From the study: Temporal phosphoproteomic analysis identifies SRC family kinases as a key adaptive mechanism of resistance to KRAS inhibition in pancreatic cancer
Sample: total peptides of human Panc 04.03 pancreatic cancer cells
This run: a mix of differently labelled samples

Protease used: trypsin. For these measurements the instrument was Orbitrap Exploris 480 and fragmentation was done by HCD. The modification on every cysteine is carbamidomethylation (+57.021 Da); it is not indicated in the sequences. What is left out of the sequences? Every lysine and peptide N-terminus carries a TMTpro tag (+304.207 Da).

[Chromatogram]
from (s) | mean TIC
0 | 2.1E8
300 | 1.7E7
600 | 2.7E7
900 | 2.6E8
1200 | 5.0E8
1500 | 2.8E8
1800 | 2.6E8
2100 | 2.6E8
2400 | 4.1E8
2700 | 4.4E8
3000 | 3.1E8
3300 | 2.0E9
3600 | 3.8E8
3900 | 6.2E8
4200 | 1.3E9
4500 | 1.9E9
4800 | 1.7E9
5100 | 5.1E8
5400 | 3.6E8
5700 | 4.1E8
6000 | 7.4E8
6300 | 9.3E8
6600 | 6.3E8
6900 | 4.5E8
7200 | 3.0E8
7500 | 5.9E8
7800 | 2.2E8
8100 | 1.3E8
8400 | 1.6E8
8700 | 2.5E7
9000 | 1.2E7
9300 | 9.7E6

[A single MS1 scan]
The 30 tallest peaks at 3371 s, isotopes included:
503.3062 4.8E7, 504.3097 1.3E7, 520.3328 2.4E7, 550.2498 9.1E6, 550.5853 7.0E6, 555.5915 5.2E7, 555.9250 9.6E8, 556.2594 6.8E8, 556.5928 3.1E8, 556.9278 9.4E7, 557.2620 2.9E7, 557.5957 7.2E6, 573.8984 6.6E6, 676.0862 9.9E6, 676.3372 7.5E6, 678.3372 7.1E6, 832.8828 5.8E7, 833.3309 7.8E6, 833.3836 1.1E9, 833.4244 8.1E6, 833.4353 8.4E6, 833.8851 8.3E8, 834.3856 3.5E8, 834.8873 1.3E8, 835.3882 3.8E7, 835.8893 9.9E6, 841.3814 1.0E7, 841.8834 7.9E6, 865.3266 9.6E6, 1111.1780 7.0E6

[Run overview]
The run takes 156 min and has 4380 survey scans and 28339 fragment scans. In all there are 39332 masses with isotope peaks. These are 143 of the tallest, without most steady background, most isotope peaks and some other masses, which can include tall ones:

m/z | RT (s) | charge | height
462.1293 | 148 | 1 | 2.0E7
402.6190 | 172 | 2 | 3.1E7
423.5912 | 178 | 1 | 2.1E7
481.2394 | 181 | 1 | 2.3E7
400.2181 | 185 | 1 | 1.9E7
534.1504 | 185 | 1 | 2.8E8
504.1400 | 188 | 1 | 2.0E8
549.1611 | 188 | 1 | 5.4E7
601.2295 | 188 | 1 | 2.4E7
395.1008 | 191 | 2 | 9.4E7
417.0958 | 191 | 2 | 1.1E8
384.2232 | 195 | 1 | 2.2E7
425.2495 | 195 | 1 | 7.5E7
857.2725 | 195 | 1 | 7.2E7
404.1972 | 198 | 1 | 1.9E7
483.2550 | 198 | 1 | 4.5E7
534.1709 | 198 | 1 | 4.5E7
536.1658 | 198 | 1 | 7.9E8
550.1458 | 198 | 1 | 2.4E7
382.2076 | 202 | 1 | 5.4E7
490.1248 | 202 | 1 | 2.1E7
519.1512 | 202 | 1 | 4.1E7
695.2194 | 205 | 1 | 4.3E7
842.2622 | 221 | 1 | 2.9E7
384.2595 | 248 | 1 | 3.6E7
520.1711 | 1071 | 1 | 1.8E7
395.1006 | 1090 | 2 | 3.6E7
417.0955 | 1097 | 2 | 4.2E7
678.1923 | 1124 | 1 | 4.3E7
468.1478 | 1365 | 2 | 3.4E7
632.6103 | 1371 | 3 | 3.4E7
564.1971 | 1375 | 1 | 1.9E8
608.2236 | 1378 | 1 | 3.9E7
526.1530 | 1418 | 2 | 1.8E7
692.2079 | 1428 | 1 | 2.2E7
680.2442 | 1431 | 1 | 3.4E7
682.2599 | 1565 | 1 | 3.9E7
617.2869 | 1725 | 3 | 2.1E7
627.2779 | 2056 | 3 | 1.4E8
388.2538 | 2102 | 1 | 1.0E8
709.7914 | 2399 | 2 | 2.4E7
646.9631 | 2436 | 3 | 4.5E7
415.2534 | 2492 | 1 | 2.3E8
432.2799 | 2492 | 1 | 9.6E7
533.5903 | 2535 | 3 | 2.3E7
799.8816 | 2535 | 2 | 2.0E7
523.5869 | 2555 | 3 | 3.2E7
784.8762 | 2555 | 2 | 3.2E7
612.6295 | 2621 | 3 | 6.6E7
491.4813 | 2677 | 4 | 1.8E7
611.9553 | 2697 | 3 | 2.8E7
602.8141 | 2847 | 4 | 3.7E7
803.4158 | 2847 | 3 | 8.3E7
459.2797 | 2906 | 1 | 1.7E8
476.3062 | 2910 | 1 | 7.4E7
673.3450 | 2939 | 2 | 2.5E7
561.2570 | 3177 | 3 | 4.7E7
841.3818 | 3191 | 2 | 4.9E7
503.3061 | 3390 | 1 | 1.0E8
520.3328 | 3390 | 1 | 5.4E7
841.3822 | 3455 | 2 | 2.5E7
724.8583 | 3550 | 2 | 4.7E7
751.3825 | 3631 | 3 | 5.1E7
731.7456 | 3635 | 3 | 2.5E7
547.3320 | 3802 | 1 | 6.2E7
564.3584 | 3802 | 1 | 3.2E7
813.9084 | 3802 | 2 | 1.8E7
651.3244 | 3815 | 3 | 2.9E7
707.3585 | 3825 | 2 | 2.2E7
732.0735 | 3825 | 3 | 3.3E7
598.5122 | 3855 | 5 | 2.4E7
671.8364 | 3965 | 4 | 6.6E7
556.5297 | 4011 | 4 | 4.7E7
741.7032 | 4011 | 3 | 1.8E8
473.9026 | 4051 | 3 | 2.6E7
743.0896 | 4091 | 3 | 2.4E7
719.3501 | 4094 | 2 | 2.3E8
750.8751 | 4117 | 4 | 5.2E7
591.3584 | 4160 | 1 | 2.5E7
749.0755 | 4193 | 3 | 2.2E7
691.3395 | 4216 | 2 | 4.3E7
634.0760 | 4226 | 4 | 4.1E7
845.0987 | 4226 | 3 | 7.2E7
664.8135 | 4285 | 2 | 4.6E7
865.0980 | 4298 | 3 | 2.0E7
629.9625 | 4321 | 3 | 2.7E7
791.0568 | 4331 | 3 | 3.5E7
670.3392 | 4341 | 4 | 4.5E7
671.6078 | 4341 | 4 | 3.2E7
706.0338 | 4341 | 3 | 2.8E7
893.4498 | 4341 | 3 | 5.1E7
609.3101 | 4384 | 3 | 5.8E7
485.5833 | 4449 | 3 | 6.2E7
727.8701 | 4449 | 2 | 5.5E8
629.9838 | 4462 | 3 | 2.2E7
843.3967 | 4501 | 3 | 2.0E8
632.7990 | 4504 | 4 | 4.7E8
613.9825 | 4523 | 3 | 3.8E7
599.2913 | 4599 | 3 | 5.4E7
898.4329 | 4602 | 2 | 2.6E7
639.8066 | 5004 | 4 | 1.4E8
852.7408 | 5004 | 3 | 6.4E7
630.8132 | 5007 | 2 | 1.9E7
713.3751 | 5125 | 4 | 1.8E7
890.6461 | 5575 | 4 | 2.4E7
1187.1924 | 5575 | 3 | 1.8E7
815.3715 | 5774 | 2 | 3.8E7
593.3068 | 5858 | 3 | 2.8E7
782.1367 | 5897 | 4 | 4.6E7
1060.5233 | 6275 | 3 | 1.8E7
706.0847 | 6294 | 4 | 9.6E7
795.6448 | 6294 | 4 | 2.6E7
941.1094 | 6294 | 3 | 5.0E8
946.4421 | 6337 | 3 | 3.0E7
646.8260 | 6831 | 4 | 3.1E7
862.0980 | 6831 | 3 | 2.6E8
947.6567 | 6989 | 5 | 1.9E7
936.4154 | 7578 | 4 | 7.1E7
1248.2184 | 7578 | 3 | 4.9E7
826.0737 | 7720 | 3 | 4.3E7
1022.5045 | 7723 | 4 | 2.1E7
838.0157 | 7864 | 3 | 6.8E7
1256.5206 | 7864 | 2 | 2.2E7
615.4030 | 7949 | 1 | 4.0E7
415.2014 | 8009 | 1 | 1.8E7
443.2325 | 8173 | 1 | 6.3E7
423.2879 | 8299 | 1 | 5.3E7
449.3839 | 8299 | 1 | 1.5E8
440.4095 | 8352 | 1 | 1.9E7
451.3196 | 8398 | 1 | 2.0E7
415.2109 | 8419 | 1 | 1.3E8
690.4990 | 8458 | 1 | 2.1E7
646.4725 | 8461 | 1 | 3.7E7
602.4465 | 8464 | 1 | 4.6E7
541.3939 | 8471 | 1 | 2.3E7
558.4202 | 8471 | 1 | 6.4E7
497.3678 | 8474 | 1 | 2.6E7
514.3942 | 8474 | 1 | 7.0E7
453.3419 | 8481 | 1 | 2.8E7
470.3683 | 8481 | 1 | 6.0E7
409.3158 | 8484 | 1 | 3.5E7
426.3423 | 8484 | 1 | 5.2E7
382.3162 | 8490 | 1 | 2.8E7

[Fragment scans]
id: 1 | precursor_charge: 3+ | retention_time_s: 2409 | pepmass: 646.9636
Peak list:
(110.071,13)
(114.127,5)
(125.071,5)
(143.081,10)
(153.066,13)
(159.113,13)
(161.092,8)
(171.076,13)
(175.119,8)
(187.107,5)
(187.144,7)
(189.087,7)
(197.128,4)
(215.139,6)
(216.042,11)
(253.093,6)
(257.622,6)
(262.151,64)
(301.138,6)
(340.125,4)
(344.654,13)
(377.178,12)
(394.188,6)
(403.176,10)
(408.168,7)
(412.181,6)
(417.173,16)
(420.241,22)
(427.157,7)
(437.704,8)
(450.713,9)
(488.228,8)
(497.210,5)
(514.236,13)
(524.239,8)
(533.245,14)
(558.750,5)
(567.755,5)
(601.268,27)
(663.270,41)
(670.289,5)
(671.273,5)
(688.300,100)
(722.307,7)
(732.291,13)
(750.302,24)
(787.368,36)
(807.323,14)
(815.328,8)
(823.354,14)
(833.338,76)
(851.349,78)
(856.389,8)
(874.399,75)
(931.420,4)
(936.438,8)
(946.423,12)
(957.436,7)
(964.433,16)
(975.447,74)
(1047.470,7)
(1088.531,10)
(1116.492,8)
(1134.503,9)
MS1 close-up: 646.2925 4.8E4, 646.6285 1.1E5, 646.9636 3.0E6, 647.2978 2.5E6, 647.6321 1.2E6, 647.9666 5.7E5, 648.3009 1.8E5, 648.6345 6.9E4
Proposed sequence: DY[Phospho]STLTSVSSHDSR, secure
From: Integrin beta-4 (ITGB4, P16144)
Annotation: 175.119 (y1+), 262.151 (y2+), 377.178 (y3+), 514.236 (y4+), 257.622 (y4++), 601.268 (y5+), 301.138 (y5++), 688.300 (y6+), 344.654 (y6++), 787.368 (y7+), 394.188 (y7++), 874.399 (y8+), 437.704 (y8++), 975.447 (y9+), 488.228 (y9++), 1088.531 (y10+), 420.241 (b1+), 663.270 (b2+), 750.302 (b3+), 851.349 (b4+), 964.433 (b5+), 497.210 (y4-NH3+), 670.289 (y6-H2O+), 671.273 (y6-NH3+), 856.389 (y8-H2O+), 957.436 (y9-H2O+), 732.291 (b3-H2O+), 833.338 (b4-H2O+), 946.423 (b5-H2O+), 1047.470 (b6-H2O+), 1134.503 (b7-H2O+), 722.307 (a3+), 823.354 (a4+), 936.438 (a5+), 159.113 (int(SV-CO)), 161.092 (int(ST-CO)), 171.076 (int(ST-H2O)), 187.107 (int(SV)), 187.144 (int(TL-CO)), 189.087 (int(ST)), 197.128 (int(TL-H2O)), 215.139 (int(TL)), 253.093 (int(HD)), 340.125 (int(SHD)), 427.157 (int(SSHD)), 110.071 (imm(H)), 216.042 (imm(Y(ph)))

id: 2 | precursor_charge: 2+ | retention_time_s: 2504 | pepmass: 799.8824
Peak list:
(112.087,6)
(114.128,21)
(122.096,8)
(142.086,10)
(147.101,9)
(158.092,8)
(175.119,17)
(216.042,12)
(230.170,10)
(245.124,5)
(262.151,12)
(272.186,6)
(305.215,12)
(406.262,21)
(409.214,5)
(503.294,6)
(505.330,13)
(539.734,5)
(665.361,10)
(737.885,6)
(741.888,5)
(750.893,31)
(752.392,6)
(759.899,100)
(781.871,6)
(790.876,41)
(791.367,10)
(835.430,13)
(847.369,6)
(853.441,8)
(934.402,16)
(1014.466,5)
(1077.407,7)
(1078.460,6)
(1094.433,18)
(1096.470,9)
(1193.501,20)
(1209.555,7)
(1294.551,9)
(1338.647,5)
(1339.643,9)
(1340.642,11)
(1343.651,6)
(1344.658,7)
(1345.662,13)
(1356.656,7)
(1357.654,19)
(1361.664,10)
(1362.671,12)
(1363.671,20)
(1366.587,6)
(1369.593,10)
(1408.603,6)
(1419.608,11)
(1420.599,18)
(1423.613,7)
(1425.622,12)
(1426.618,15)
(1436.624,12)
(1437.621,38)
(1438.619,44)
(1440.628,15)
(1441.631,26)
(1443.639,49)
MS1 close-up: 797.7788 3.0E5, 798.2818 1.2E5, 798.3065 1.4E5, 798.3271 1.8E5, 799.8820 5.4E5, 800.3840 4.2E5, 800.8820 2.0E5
Proposed sequence: TVCSTY[Phospho]LQSR, secure
From: Homeodomain-interacting protein kinase 3 (HIPK3, Q9H422)
Annotation: 175.119 (y1+), 262.151 (y2+), 503.294 (y4+), 847.369 (y6+), 934.402 (y7+), 1094.433 (y8+), 1193.501 (y9+), 406.262 (b1+), 505.330 (b2+), 665.361 (b3+), 752.392 (b4+), 853.441 (b5+), 1096.470 (b6+), 1209.555 (b7+), 158.092 (y1-NH3+), 245.124 (y2-NH3+), 1077.407 (y8-NH3+), 835.430 (b5-H2O+), 1078.460 (b6-H2O+), 750.893 (p-H3PO4++), 790.876 (p-H2O++), 791.367 (p-NH3++), 112.087 (imm(R-NH3)), 216.042 (imm(Y(ph))), 305.215 (tag ion)

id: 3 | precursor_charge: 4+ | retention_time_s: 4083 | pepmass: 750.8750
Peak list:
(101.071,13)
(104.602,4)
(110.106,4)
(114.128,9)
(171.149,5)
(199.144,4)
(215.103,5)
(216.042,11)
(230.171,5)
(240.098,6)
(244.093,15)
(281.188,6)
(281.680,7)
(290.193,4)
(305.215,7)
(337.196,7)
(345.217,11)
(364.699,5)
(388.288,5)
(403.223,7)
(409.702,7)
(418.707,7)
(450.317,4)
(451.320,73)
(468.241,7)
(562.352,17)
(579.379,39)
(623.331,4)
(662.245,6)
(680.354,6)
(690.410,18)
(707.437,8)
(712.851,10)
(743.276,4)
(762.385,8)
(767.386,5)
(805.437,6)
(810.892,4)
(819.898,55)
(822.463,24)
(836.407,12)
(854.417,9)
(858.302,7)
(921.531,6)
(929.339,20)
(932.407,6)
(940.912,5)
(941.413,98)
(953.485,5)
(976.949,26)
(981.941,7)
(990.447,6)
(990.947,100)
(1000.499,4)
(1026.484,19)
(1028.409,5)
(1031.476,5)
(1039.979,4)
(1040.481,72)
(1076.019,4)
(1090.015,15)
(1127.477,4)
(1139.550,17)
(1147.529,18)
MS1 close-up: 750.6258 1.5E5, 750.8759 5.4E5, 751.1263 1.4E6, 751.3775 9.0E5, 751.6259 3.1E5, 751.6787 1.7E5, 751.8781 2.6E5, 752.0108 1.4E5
Proposed sequence: SSGSGSSVADERVDY[Phospho]VVVDQQK, secure
From: GRB2-associated-binding protein 1 (GAB1, Q13480)
Annotation: 451.320 (y1+), 579.379 (y2+), 290.193 (y2++), 707.437 (y3+), 822.463 (y4+), 921.531 (y5+), 623.331 (b4+), 680.354 (b5+), 767.386 (b6+), 854.417 (b7+), 953.485 (b8+), 1139.550 (b10+), 712.851 (b12++), 762.385 (b13++), 819.898 (b14++), 941.413 (b15++), 990.947 (b16++), 1040.481 (b17++), 1090.015 (b18++), 1147.529 (b19++), 562.352 (y2-NH3+), 281.680 (y2-NH3++), 690.410 (y3-NH3+), 805.437 (y4-NH3+), 403.223 (y4-NH3++), 836.407 (b7-H2O+), 810.892 (b14-H2O++), 932.407 (b15-H2O++), 981.941 (b16-H2O++), 1031.476 (b17-H2O++), 171.149 (int(VV-CO)), 199.144 (int(VV)), 215.103 (int(VD)), 244.093 (int(DQ)), 101.071 (imm(Q)), 216.042 (imm(Y(ph))), 305.215 (tag ion)

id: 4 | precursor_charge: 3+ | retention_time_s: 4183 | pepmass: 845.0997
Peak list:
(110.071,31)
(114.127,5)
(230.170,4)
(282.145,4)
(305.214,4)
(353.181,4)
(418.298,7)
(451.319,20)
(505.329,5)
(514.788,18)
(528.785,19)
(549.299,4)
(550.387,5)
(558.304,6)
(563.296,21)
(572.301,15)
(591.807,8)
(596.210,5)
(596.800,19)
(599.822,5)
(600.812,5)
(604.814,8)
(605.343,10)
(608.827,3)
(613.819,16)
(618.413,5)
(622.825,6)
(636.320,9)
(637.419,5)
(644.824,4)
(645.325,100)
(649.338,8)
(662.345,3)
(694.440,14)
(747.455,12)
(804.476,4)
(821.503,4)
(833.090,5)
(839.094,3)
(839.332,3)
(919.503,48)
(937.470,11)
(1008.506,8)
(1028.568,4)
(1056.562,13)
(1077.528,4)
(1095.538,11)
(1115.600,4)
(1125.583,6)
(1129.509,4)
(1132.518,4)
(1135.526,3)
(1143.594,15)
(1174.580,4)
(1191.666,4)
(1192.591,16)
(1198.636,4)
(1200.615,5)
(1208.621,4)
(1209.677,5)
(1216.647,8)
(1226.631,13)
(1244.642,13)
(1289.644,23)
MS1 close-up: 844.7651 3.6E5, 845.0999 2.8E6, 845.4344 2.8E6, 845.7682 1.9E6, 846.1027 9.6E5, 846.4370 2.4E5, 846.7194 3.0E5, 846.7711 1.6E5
Proposed sequence: LSLEGDHSTPPSAY[Phospho]GSVK, secure
From: Annexin A2 (ANXA2, P07355) (or a close relative)
Annotation: 451.319 (y1+), 550.387 (y2+), 637.419 (y3+), 694.440 (y4+), 937.470 (y5+), 1008.506 (y6+), 1095.538 (y7+), 1192.591 (y8+), 596.800 (y8++), 1289.644 (y9+), 645.325 (y9++), 418.298 (b1+), 505.329 (b2+), 618.413 (b3+), 747.455 (b4+), 804.476 (b5+), 919.503 (b6+), 1056.562 (b7+), 528.785 (b7++), 1143.594 (b8+), 572.301 (b8++), 1244.642 (b9+), 622.825 (b9++), 1077.528 (y7-H2O+), 1174.580 (y8-H2O+), 636.320 (y9-H2O++), 1125.583 (b8-H2O+), 563.296 (b8-H2O++), 1226.631 (b9-H2O+), 613.819 (b9-H2O++), 662.345 (b10-H2O++), 1028.568 (a7+), 1115.600 (a8+), 1216.647 (a9+), 839.094 (p-H2O+++), 282.145 (int(PPS)), 353.181 (int(PPSA)), 596.210 (int(PPSAY[Phospho])), 110.071 (imm(H)), 305.214 (tag ion)

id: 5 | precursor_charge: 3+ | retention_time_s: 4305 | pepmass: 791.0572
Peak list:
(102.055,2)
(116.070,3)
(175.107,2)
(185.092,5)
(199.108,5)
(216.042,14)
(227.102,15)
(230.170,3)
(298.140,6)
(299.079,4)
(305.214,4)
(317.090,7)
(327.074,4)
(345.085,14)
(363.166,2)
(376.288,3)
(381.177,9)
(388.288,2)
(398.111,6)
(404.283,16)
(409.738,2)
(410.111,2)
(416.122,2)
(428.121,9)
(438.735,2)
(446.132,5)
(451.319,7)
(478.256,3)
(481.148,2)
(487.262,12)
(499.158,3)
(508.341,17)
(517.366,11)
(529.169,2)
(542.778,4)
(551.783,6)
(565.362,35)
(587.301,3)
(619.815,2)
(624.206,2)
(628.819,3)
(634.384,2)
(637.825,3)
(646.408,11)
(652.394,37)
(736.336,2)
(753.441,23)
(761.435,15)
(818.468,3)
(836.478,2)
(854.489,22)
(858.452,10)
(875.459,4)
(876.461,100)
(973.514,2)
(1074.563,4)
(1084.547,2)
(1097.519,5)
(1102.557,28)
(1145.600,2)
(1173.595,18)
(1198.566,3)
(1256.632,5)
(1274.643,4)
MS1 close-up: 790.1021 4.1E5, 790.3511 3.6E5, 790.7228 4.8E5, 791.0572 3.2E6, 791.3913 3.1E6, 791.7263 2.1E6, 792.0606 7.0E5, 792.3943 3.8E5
Proposed sequence: VLEDDPEATY[Phospho]TTSGGK, secure
From: Ephrin type-A receptor 2 (EPHA2, P29317)
Annotation: 451.319 (y1+), 508.341 (y2+), 565.362 (y3+), 652.394 (y4+), 753.441 (y5+), 854.489 (y6+), 1097.519 (y7+), 1198.566 (y8+), 404.283 (b1+), 517.366 (b2+), 646.408 (b3+), 761.435 (b4+), 876.461 (b5+), 973.514 (b6+), 1102.557 (b7+), 1173.595 (b8+), 1274.643 (b9+), 634.384 (y4-H2O+), 836.478 (y6-H2O+), 858.452 (b5-H2O+), 1084.547 (b7-H2O+), 1256.632 (b9-H2O+), 376.288 (a1+), 1074.563 (a7+), 1145.600 (a8+), 199.108 (int(PE-CO)), 227.102 (int(PE)), 298.140 (int(PEA)), 317.090 (int(TY[Phospho]-CO)), 327.074 (int(TY[Phospho]-H2O)), 345.085 (int(TY[Phospho])), 398.111 (int(ATY[Phospho]-H2O)), 416.122 (int(ATY[Phospho])), 428.121 (int(TY[Phospho]T-H2O)), 446.132 (int(TY[Phospho]T)), 102.055 (imm(E)), 216.042 (imm(Y(ph))), 305.214 (tag ion)

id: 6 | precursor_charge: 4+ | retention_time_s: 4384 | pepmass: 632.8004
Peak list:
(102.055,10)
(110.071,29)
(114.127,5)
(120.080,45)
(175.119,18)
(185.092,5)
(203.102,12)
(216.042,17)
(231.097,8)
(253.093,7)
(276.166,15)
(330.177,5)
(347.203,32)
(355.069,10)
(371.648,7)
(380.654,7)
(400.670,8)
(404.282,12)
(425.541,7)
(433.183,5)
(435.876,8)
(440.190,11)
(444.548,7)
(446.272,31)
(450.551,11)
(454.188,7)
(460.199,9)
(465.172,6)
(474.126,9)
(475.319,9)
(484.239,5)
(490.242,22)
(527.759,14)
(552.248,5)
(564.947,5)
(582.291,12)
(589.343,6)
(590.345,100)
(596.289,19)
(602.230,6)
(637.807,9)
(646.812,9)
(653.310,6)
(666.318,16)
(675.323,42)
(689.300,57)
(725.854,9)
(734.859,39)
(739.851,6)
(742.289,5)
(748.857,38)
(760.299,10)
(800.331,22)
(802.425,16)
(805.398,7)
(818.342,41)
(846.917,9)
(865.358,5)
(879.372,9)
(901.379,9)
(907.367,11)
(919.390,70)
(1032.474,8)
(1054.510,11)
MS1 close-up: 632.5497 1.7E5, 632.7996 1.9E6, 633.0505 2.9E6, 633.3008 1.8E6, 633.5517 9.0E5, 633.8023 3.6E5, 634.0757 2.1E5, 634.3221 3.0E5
Proposed sequence: VADPDHDHTGFLTEY[Phospho]VATR, secure
From: Mitogen-activated protein kinase 1 (MAPK1, P28482)
Annotation: 175.119 (y1+), 276.166 (y2+), 347.203 (y3+), 446.272 (y4+), 689.300 (y5+), 818.342 (y6+), 919.390 (y7+), 460.199 (y7++), 1032.474 (y8+), 404.282 (b1+), 475.319 (b2+), 590.345 (b3+), 802.425 (b5+), 1054.510 (b7+), 527.759 (b7++), 596.289 (b8++), 646.812 (b9++), 675.323 (b10++), 450.551 (b10+++), 748.857 (b11++), 805.398 (b12++), 330.177 (y3-NH3+), 800.331 (y6-H2O+), 400.670 (y6-H2O++), 901.379 (y7-H2O+), 637.807 (b9-H2O++), 666.318 (b10-H2O++), 739.851 (b11-H2O++), 846.917 (b13-H2O++), 203.102 (int(TE-CO)), 231.097 (int(TE)), 253.093 (int(DH)), 465.172 (int(DPDH)), 474.126 (int(TEY[Phospho])), 602.230 (int(PDHDH)), 102.055 (imm(E)), 110.071 (imm(H)), 120.080 (imm(F)), 216.042 (imm(Y(ph)))

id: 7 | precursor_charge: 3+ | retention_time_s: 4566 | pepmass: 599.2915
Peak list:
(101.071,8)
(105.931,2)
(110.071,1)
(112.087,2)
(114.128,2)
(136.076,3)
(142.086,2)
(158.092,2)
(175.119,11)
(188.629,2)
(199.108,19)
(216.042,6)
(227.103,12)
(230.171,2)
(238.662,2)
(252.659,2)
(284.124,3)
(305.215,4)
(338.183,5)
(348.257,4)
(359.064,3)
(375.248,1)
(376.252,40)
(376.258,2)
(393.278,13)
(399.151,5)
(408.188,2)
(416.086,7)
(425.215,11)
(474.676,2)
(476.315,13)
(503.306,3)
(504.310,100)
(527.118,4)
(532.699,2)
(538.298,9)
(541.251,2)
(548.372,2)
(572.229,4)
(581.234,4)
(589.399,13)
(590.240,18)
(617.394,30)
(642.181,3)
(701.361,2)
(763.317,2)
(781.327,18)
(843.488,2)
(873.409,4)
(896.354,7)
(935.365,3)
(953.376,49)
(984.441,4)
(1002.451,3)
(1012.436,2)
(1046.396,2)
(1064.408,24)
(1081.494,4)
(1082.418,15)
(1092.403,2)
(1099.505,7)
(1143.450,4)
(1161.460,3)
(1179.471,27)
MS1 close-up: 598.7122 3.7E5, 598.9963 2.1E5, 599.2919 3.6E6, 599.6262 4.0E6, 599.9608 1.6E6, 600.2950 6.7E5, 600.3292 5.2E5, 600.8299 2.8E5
Proposed sequence: AQIPEGDY[Phospho]LSYR, secure
From: Erbin (ERBIN, Q96RT1)
Annotation: 175.119 (y1+), 338.183 (y2+), 425.215 (y3+), 538.298 (y4+), 781.327 (y5+), 896.354 (y6+), 953.376 (y7+), 1082.418 (y8+), 1179.471 (y9+), 590.240 (y9++), 376.252 (b1+), 504.310 (b2+), 617.394 (b3+), 843.488 (b5+), 158.092 (y1-NH3+), 408.188 (y3-NH3+), 763.317 (y5-H2O+), 935.365 (y7-H2O+), 1064.408 (y8-H2O+), 1161.460 (y9-H2O+), 581.234 (y9-H2O++), 348.257 (a1+), 476.315 (a2+), 589.399 (a3+), 199.108 (int(PE-CO)), 227.103 (int(PE)), 284.124 (int(PEG)), 359.064 (int(DY[Phospho])), 399.151 (int(PEGD)), 416.086 (int(GDY[Phospho])), 642.181 (int(PEGDY[Phospho])), 101.071 (imm(Q)), 112.087 (imm(R-NH3)), 136.076 (imm(Y)), 216.042 (imm(Y(ph))), 305.215 (tag ion)

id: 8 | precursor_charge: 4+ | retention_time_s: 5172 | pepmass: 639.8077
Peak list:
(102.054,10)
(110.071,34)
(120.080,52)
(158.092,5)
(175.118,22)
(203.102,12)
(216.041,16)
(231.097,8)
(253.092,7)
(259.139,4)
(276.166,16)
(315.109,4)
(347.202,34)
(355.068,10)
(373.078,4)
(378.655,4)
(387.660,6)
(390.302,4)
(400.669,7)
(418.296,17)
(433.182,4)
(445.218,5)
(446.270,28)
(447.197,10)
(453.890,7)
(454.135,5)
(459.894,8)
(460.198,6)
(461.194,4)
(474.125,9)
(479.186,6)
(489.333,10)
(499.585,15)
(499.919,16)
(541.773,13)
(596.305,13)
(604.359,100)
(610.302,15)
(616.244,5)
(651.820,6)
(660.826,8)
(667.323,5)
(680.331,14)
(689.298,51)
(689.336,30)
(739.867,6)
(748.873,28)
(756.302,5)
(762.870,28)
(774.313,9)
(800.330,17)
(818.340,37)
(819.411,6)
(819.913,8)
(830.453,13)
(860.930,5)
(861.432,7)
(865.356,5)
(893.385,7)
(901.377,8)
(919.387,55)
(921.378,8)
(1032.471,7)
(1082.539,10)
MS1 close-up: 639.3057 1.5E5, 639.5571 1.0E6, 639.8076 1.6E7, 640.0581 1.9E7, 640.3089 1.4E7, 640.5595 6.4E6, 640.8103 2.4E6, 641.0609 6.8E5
Proposed sequence: IADPEHDHTGFLTEY[Phospho]VATR, secure
From: Mitogen-activated protein kinase 3 (MAPK3, P27361)
Annotation: 175.118 (y1+), 276.166 (y2+), 347.202 (y3+), 446.270 (y4+), 689.298 (y5+), 818.340 (y6+), 919.387 (y7+), 460.198 (y7++), 1032.471 (y8+), 418.296 (b1+), 489.333 (b2+), 604.359 (b3+), 830.453 (b5+), 1082.539 (b7+), 541.773 (b7++), 610.302 (b8++), 660.826 (b9++), 689.336 (b10++), 459.894 (b10+++), 762.870 (b11++), 819.411 (b12++), 158.092 (y1-NH3+), 259.139 (y2-NH3+), 800.330 (y6-H2O+), 400.669 (y6-H2O++), 901.377 (y7-H2O+), 651.820 (b9-H2O++), 680.331 (b10-H2O++), 860.930 (b13-H2O++), 390.302 (a1+), 203.102 (int(TE-CO)), 231.097 (int(TE)), 253.092 (int(HD)), 355.068 (int(EY[Phospho]-H2O)), 373.078 (int(EY[Phospho])), 474.125 (int(TEY[Phospho])), 479.186 (int(DPEH)), 616.244 (int(PEHDH)), 102.054 (imm(E)), 110.071 (imm(H)), 120.080 (imm(F)), 216.041 (imm(Y(ph))), 819.913 (b12++ M+1), 861.432 (b13-H2O++ M+1)

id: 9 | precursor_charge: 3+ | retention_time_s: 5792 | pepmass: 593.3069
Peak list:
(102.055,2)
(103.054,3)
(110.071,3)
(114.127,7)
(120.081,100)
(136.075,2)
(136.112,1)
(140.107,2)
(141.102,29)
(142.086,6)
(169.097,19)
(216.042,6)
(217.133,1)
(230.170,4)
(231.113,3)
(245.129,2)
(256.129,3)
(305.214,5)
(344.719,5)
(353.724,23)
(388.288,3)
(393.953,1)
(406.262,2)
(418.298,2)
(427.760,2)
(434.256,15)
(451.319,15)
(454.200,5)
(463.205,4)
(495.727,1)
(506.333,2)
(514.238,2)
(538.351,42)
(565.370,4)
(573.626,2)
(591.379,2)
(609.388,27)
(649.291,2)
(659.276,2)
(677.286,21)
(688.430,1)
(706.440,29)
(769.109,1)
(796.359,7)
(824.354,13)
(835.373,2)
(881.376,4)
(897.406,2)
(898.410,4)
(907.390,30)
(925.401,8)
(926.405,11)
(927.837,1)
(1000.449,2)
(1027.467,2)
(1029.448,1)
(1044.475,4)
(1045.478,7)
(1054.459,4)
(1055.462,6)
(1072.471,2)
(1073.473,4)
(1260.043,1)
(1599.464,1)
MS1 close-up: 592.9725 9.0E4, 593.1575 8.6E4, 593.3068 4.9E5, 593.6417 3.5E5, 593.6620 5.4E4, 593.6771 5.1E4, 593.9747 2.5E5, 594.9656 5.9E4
Proposed sequence: EY[Phospho]FTFPASK, secure
From: Afadin (AFDN, P55196)
Annotation: 451.319 (y1+), 538.351 (y2+), 609.388 (y3+), 706.440 (y4+), 353.724 (y4++), 434.256 (b1+), 677.286 (b2+), 824.354 (b3+), 925.401 (b4+), 1072.471 (b5+), 591.379 (y3-H2O+), 688.430 (y4-H2O+), 344.719 (y4-H2O++), 659.276 (b2-H2O+), 907.390 (b4-H2O+), 1054.459 (b5-H2O+), 406.262 (a1+), 649.291 (a2+), 796.359 (a3+), 897.406 (a4+), 1044.475 (a5+), 141.102 (int(PA-CO)), 169.097 (int(PA)), 217.133 (int(FP-CO)), 245.129 (int(FP)), 256.129 (int(PAS)), 102.055 (imm(E)), 120.081 (imm(F)), 136.075 (imm(Y)), 216.042 (imm(Y(ph))), 305.214 (tag ion)

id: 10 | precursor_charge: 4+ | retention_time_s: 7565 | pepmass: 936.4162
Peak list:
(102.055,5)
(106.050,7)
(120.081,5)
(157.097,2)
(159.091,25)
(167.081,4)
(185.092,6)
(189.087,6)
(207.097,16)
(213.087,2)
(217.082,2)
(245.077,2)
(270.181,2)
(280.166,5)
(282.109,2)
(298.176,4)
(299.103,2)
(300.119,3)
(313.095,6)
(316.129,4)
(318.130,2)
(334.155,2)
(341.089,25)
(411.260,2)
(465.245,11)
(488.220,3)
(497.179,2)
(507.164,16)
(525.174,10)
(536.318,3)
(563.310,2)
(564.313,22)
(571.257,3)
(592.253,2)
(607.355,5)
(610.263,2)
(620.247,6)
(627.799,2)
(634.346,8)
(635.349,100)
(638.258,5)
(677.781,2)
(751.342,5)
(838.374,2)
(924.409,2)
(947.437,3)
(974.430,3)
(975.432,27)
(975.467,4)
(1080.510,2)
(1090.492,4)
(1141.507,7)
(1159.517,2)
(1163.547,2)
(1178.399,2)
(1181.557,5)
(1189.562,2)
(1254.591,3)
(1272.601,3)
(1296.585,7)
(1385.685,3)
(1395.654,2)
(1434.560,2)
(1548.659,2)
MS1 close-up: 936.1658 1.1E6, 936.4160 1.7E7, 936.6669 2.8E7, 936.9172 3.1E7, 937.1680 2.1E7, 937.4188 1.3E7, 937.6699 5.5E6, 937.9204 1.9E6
Proposed sequence: CVAPY[Phospho]PSLLSSEDNADDEVDTRPASFWETS, probable
From: Hepatocyte growth factor receptor (MET, P08581)
Annotation: 106.050 (y1+), 207.097 (y2+), 924.409 (y8+), 1080.510 (y9+), 1181.557 (y10+), 1296.585 (y11+), 1395.654 (y12+), 465.245 (b1+), 564.313 (b2+), 635.349 (b3+), 975.432 (b5+), 1159.517 (b7+), 1272.601 (b8+), 1385.685 (b9+), 189.087 (y2-H2O+), 318.130 (y3-H2O+), 1163.547 (y10-H2O+), 1141.507 (b7-H2O+), 1254.591 (b8-H2O+), 536.318 (a2+), 607.355 (a3+), 947.437 (a5+), 157.097 (int(PS-CO)), 167.081 (int(PS-H2O)), 185.092 (int(PS)), 217.082 (int(SE)), 245.077 (int(ED)), 280.166 (int(PSL-H2O)), 298.176 (int(PSL)), 313.095 (int(PY[Phospho]-CO)), 316.129 (int(WE)), 334.155 (int(FW)), 341.089 (int(PY[Phospho])), 411.260 (int(PSLL)), 525.174 (int(PY[Phospho]PS)), 638.258 (int(PY[Phospho]PSL)), 751.342 (int(PY[Phospho]PSLL)), 102.055 (imm(E)), 120.081 (imm(F)), 159.091 (imm(W))

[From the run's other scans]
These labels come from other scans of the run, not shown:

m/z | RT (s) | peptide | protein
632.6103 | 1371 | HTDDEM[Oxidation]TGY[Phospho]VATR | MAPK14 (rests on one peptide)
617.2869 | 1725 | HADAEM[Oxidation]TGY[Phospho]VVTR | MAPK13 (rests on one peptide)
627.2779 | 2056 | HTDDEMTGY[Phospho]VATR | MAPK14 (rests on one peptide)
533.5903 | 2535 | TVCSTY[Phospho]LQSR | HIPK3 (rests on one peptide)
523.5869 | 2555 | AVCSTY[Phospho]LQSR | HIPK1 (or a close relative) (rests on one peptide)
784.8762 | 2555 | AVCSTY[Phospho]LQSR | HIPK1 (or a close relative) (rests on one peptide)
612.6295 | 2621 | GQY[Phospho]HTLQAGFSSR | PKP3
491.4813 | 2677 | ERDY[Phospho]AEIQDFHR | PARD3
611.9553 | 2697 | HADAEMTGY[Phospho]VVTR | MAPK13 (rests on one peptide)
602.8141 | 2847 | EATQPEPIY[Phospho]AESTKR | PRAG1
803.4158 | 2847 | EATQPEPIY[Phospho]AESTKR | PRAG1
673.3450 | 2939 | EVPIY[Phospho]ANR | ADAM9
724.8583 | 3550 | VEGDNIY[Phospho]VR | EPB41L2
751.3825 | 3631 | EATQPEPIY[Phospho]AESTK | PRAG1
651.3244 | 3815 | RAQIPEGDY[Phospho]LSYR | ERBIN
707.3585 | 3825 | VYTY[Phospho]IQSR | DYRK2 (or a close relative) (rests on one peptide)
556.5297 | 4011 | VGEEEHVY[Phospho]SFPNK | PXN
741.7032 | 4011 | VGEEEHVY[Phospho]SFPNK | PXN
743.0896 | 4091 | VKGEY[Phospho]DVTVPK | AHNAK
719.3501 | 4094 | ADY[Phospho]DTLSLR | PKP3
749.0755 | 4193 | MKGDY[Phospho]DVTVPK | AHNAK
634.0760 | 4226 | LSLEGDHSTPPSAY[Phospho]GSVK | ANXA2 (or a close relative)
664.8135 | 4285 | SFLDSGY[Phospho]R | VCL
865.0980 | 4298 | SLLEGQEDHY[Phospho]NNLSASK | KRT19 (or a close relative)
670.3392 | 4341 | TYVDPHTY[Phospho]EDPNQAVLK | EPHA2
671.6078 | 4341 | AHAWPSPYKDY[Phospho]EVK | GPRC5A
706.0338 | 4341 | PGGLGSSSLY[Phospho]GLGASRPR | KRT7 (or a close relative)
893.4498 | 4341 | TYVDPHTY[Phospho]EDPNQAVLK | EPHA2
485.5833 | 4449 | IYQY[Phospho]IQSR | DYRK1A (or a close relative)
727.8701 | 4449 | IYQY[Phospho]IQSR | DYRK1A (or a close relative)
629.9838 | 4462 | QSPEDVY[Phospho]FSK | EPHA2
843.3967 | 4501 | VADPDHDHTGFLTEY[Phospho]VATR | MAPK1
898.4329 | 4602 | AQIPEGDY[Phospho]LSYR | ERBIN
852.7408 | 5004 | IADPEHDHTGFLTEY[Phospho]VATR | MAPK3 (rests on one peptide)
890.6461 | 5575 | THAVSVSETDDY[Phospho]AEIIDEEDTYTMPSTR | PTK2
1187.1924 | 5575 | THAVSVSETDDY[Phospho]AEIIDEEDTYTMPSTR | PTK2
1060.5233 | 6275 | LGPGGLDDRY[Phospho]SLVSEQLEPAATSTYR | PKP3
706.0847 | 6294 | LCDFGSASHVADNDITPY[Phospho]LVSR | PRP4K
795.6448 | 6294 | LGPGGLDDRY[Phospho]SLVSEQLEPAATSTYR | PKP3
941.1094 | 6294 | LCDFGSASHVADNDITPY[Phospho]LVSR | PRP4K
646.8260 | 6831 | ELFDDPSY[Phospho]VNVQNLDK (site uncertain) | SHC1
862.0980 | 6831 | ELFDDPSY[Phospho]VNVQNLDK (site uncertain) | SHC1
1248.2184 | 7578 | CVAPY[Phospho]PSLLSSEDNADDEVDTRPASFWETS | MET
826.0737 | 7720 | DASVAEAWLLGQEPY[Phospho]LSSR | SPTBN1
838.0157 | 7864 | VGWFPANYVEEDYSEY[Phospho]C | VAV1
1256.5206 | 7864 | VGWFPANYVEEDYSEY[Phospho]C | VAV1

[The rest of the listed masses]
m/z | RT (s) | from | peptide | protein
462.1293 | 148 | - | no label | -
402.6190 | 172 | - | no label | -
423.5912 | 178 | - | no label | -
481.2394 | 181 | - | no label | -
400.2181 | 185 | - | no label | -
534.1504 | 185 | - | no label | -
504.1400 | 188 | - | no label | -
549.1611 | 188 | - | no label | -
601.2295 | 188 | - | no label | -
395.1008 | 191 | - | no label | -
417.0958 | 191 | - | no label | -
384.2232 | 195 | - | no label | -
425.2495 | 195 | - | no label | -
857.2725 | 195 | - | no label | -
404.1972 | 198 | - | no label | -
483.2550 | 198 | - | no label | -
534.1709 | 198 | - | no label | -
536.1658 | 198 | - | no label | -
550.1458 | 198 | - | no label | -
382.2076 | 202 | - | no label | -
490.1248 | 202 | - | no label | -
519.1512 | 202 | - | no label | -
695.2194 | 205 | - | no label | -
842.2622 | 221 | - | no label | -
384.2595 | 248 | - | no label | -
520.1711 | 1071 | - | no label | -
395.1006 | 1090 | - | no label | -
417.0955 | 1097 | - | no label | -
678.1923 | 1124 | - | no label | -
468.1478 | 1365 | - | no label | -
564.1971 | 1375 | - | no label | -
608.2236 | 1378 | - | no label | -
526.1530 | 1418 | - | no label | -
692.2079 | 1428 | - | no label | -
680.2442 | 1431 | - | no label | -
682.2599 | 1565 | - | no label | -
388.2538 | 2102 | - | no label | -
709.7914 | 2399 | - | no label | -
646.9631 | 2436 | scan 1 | DY[Phospho]STLTSVSSHDSR | ITGB4
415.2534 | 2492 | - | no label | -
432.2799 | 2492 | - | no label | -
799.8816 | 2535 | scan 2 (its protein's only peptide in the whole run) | TVCSTY[Phospho]LQSR | HIPK3 (rests on one peptide)
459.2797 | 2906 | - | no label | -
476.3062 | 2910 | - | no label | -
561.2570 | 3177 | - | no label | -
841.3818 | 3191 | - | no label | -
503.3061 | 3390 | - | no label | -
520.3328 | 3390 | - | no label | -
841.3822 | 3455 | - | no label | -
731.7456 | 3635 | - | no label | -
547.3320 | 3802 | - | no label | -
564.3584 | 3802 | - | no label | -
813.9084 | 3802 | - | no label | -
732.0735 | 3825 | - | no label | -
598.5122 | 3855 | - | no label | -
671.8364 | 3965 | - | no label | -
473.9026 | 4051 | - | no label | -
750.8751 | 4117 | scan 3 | SSGSGSSVADERVDY[Phospho]VVVDQQK | GAB1
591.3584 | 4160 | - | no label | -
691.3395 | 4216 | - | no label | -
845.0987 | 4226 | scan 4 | LSLEGDHSTPPSAY[Phospho]GSVK | ANXA2 (or a close relative)
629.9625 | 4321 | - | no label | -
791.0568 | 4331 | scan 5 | VLEDDPEATY[Phospho]TTSGGK | EPHA2
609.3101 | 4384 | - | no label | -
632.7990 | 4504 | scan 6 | VADPDHDHTGFLTEY[Phospho]VATR | MAPK1
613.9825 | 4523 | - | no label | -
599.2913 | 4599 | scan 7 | AQIPEGDY[Phospho]LSYR | ERBIN
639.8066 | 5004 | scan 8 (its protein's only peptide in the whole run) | IADPEHDHTGFLTEY[Phospho]VATR | MAPK3 (rests on one peptide)
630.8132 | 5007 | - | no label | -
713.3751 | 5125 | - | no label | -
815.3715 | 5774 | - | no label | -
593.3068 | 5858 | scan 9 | EY[Phospho]FTFPASK | AFDN
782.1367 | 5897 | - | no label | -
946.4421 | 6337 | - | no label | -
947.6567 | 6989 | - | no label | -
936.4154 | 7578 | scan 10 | CVAPY[Phospho]PSLLSSEDNADDEVDTRPASFWETS | MET
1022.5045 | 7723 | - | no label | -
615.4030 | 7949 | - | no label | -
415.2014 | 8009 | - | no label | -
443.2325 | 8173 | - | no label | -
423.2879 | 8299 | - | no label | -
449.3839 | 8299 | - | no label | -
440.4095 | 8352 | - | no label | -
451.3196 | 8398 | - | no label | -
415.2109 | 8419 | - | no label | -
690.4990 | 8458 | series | likely an ethoxylated polymer, in a series with steps of C2H4O | -
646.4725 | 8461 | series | likely an ethoxylated polymer, in a series with steps of C2H4O | -
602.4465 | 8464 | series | likely an ethoxylated polymer, in a series with steps of C2H4O | -
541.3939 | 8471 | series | likely an ethoxylated polymer, in a series with steps of C2H4O | -
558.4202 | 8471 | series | likely an ethoxylated polymer, in a series with steps of C2H4O | -
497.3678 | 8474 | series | likely an ethoxylated polymer, in a series with steps of C2H4O | -
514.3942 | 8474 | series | likely an ethoxylated polymer, in a series with steps of C2H4O | -
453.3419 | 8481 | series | likely an ethoxylated polymer, in a series with steps of C2H4O | -
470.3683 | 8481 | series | likely an ethoxylated polymer, in a series with steps of C2H4O | -
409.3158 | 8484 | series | likely an ethoxylated polymer, in a series with steps of C2H4O | -
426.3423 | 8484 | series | likely an ethoxylated polymer, in a series with steps of C2H4O | -
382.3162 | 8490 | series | likely an ethoxylated polymer, in a series with steps of C2H4O | -

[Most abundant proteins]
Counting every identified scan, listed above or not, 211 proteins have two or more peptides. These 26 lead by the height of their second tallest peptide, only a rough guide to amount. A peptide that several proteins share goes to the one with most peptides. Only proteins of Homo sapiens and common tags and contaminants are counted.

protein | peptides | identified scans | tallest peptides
Plakophilin-3 (PKP3, Q9Y446) | 6 | 116 | 2.3E8 6.6E7 2.6E7
Inactive tyrosine-protein kinase PRAG1 (PRAG1, Q86YV5) | 6 | 38 | 8.3E7 5.1E7 4.3E6
Ephrin type-A receptor 2 (EPHA2, P29317) | 6 | 37 | 5.1E7 3.5E7 2.2E7
Erbin (ERBIN, Q96RT1) | 7 | 43 | 5.4E7 2.9E7 6.4E6
Neuroblast differentiation-associated protein AHNAK (AHNAK, Q09666) | 15 | 168 | 2.4E7 2.2E7 9.8E6
Catenin delta-1 (CTNND1, O60716) | 16 | 220 | 5.4E7 1.7E7 1.6E7
Band 4.1-like protein 2 (EPB41L2, O43491) | 4 | 33 | 4.7E7 1.7E7 0
Integrin beta-4 (ITGB4, P16144) | 6 | 30 | 4.5E7 1.7E7 2.0E6
GRB2-associated-binding protein 1 (GAB1, Q13480) | 12 | 97 | 5.2E7 1.6E7 1.3E7
Hepatocyte growth factor receptor (MET, P08581) | 5 | 54 | 7.1E7 1.5E7 1.4E7
Tyrosine-protein phosphatase non-receptor type 11 (PTPN11, Q06124) | 3 | 31 | 6.8E7 1.4E7 1.1E6
Focal adhesion kinase 1 (PTK2, Q05397) | 4 | 114 | 2.4E7 1.2E7 1.3E6
Actin filament-associated protein 1-like 2 (AFAP1L2, Q8N4X5) | 8 | 48 | 1.4E7 1.1E7 2.4E6
Keratin, type II cytoskeletal 7 (KRT7, P08729) | 7 | 37 | 2.8E7 1.1E7 7.2E6
Syntenin-1 (SDCBP, O00560) | 6 | 29 | 1.1E7 7.3E6 3.5E6
Paxillin (PXN, P49023) | 3 | 36 | 1.8E8 7.1E6 6.9E6
Epidermal growth factor receptor (EGFR, P00533) | 4 | 17 | 1.7E7 6.5E6 8.4E5
Disintegrin and metalloproteinase domain-containing protein 9 (ADAM9, Q13443) | 4 | 35 | 2.5E7 6.2E6 3.6E6
SHC-transforming protein 1 (SHC1, P29353) | 4 | 67 | 2.6E8 6.0E6 1.2E6
Catenin alpha-1 (CTNNA1, P35221) | 5 | 14 | 7.6E6 5.8E6 2.0E6
Vinculin (VCL, P18206) | 2 | 30 | 4.6E7 5.6E6
Breast cancer anti-estrogen resistance protein 1 (BCAR1, P56945) | 10 | 71 | 1.3E7 5.1E6 4.3E6
Annexin A2 (ANXA2, P07355) | 9 | 73 | 7.2E7 5.0E6 4.8E6
Unconventional myosin-Ie (MYO1E, Q12965) | 5 | 22 | 6.8E6 4.5E6 8.9E5
Partitioning defective 3 homolog (PARD3, Q8TEW0) | 8 | 55 | 1.8E7 4.3E6 2.9E6
Crk-like protein (CRKL, P46109) | 4 | 13 | 6.1E6 4.3E6 2.3E6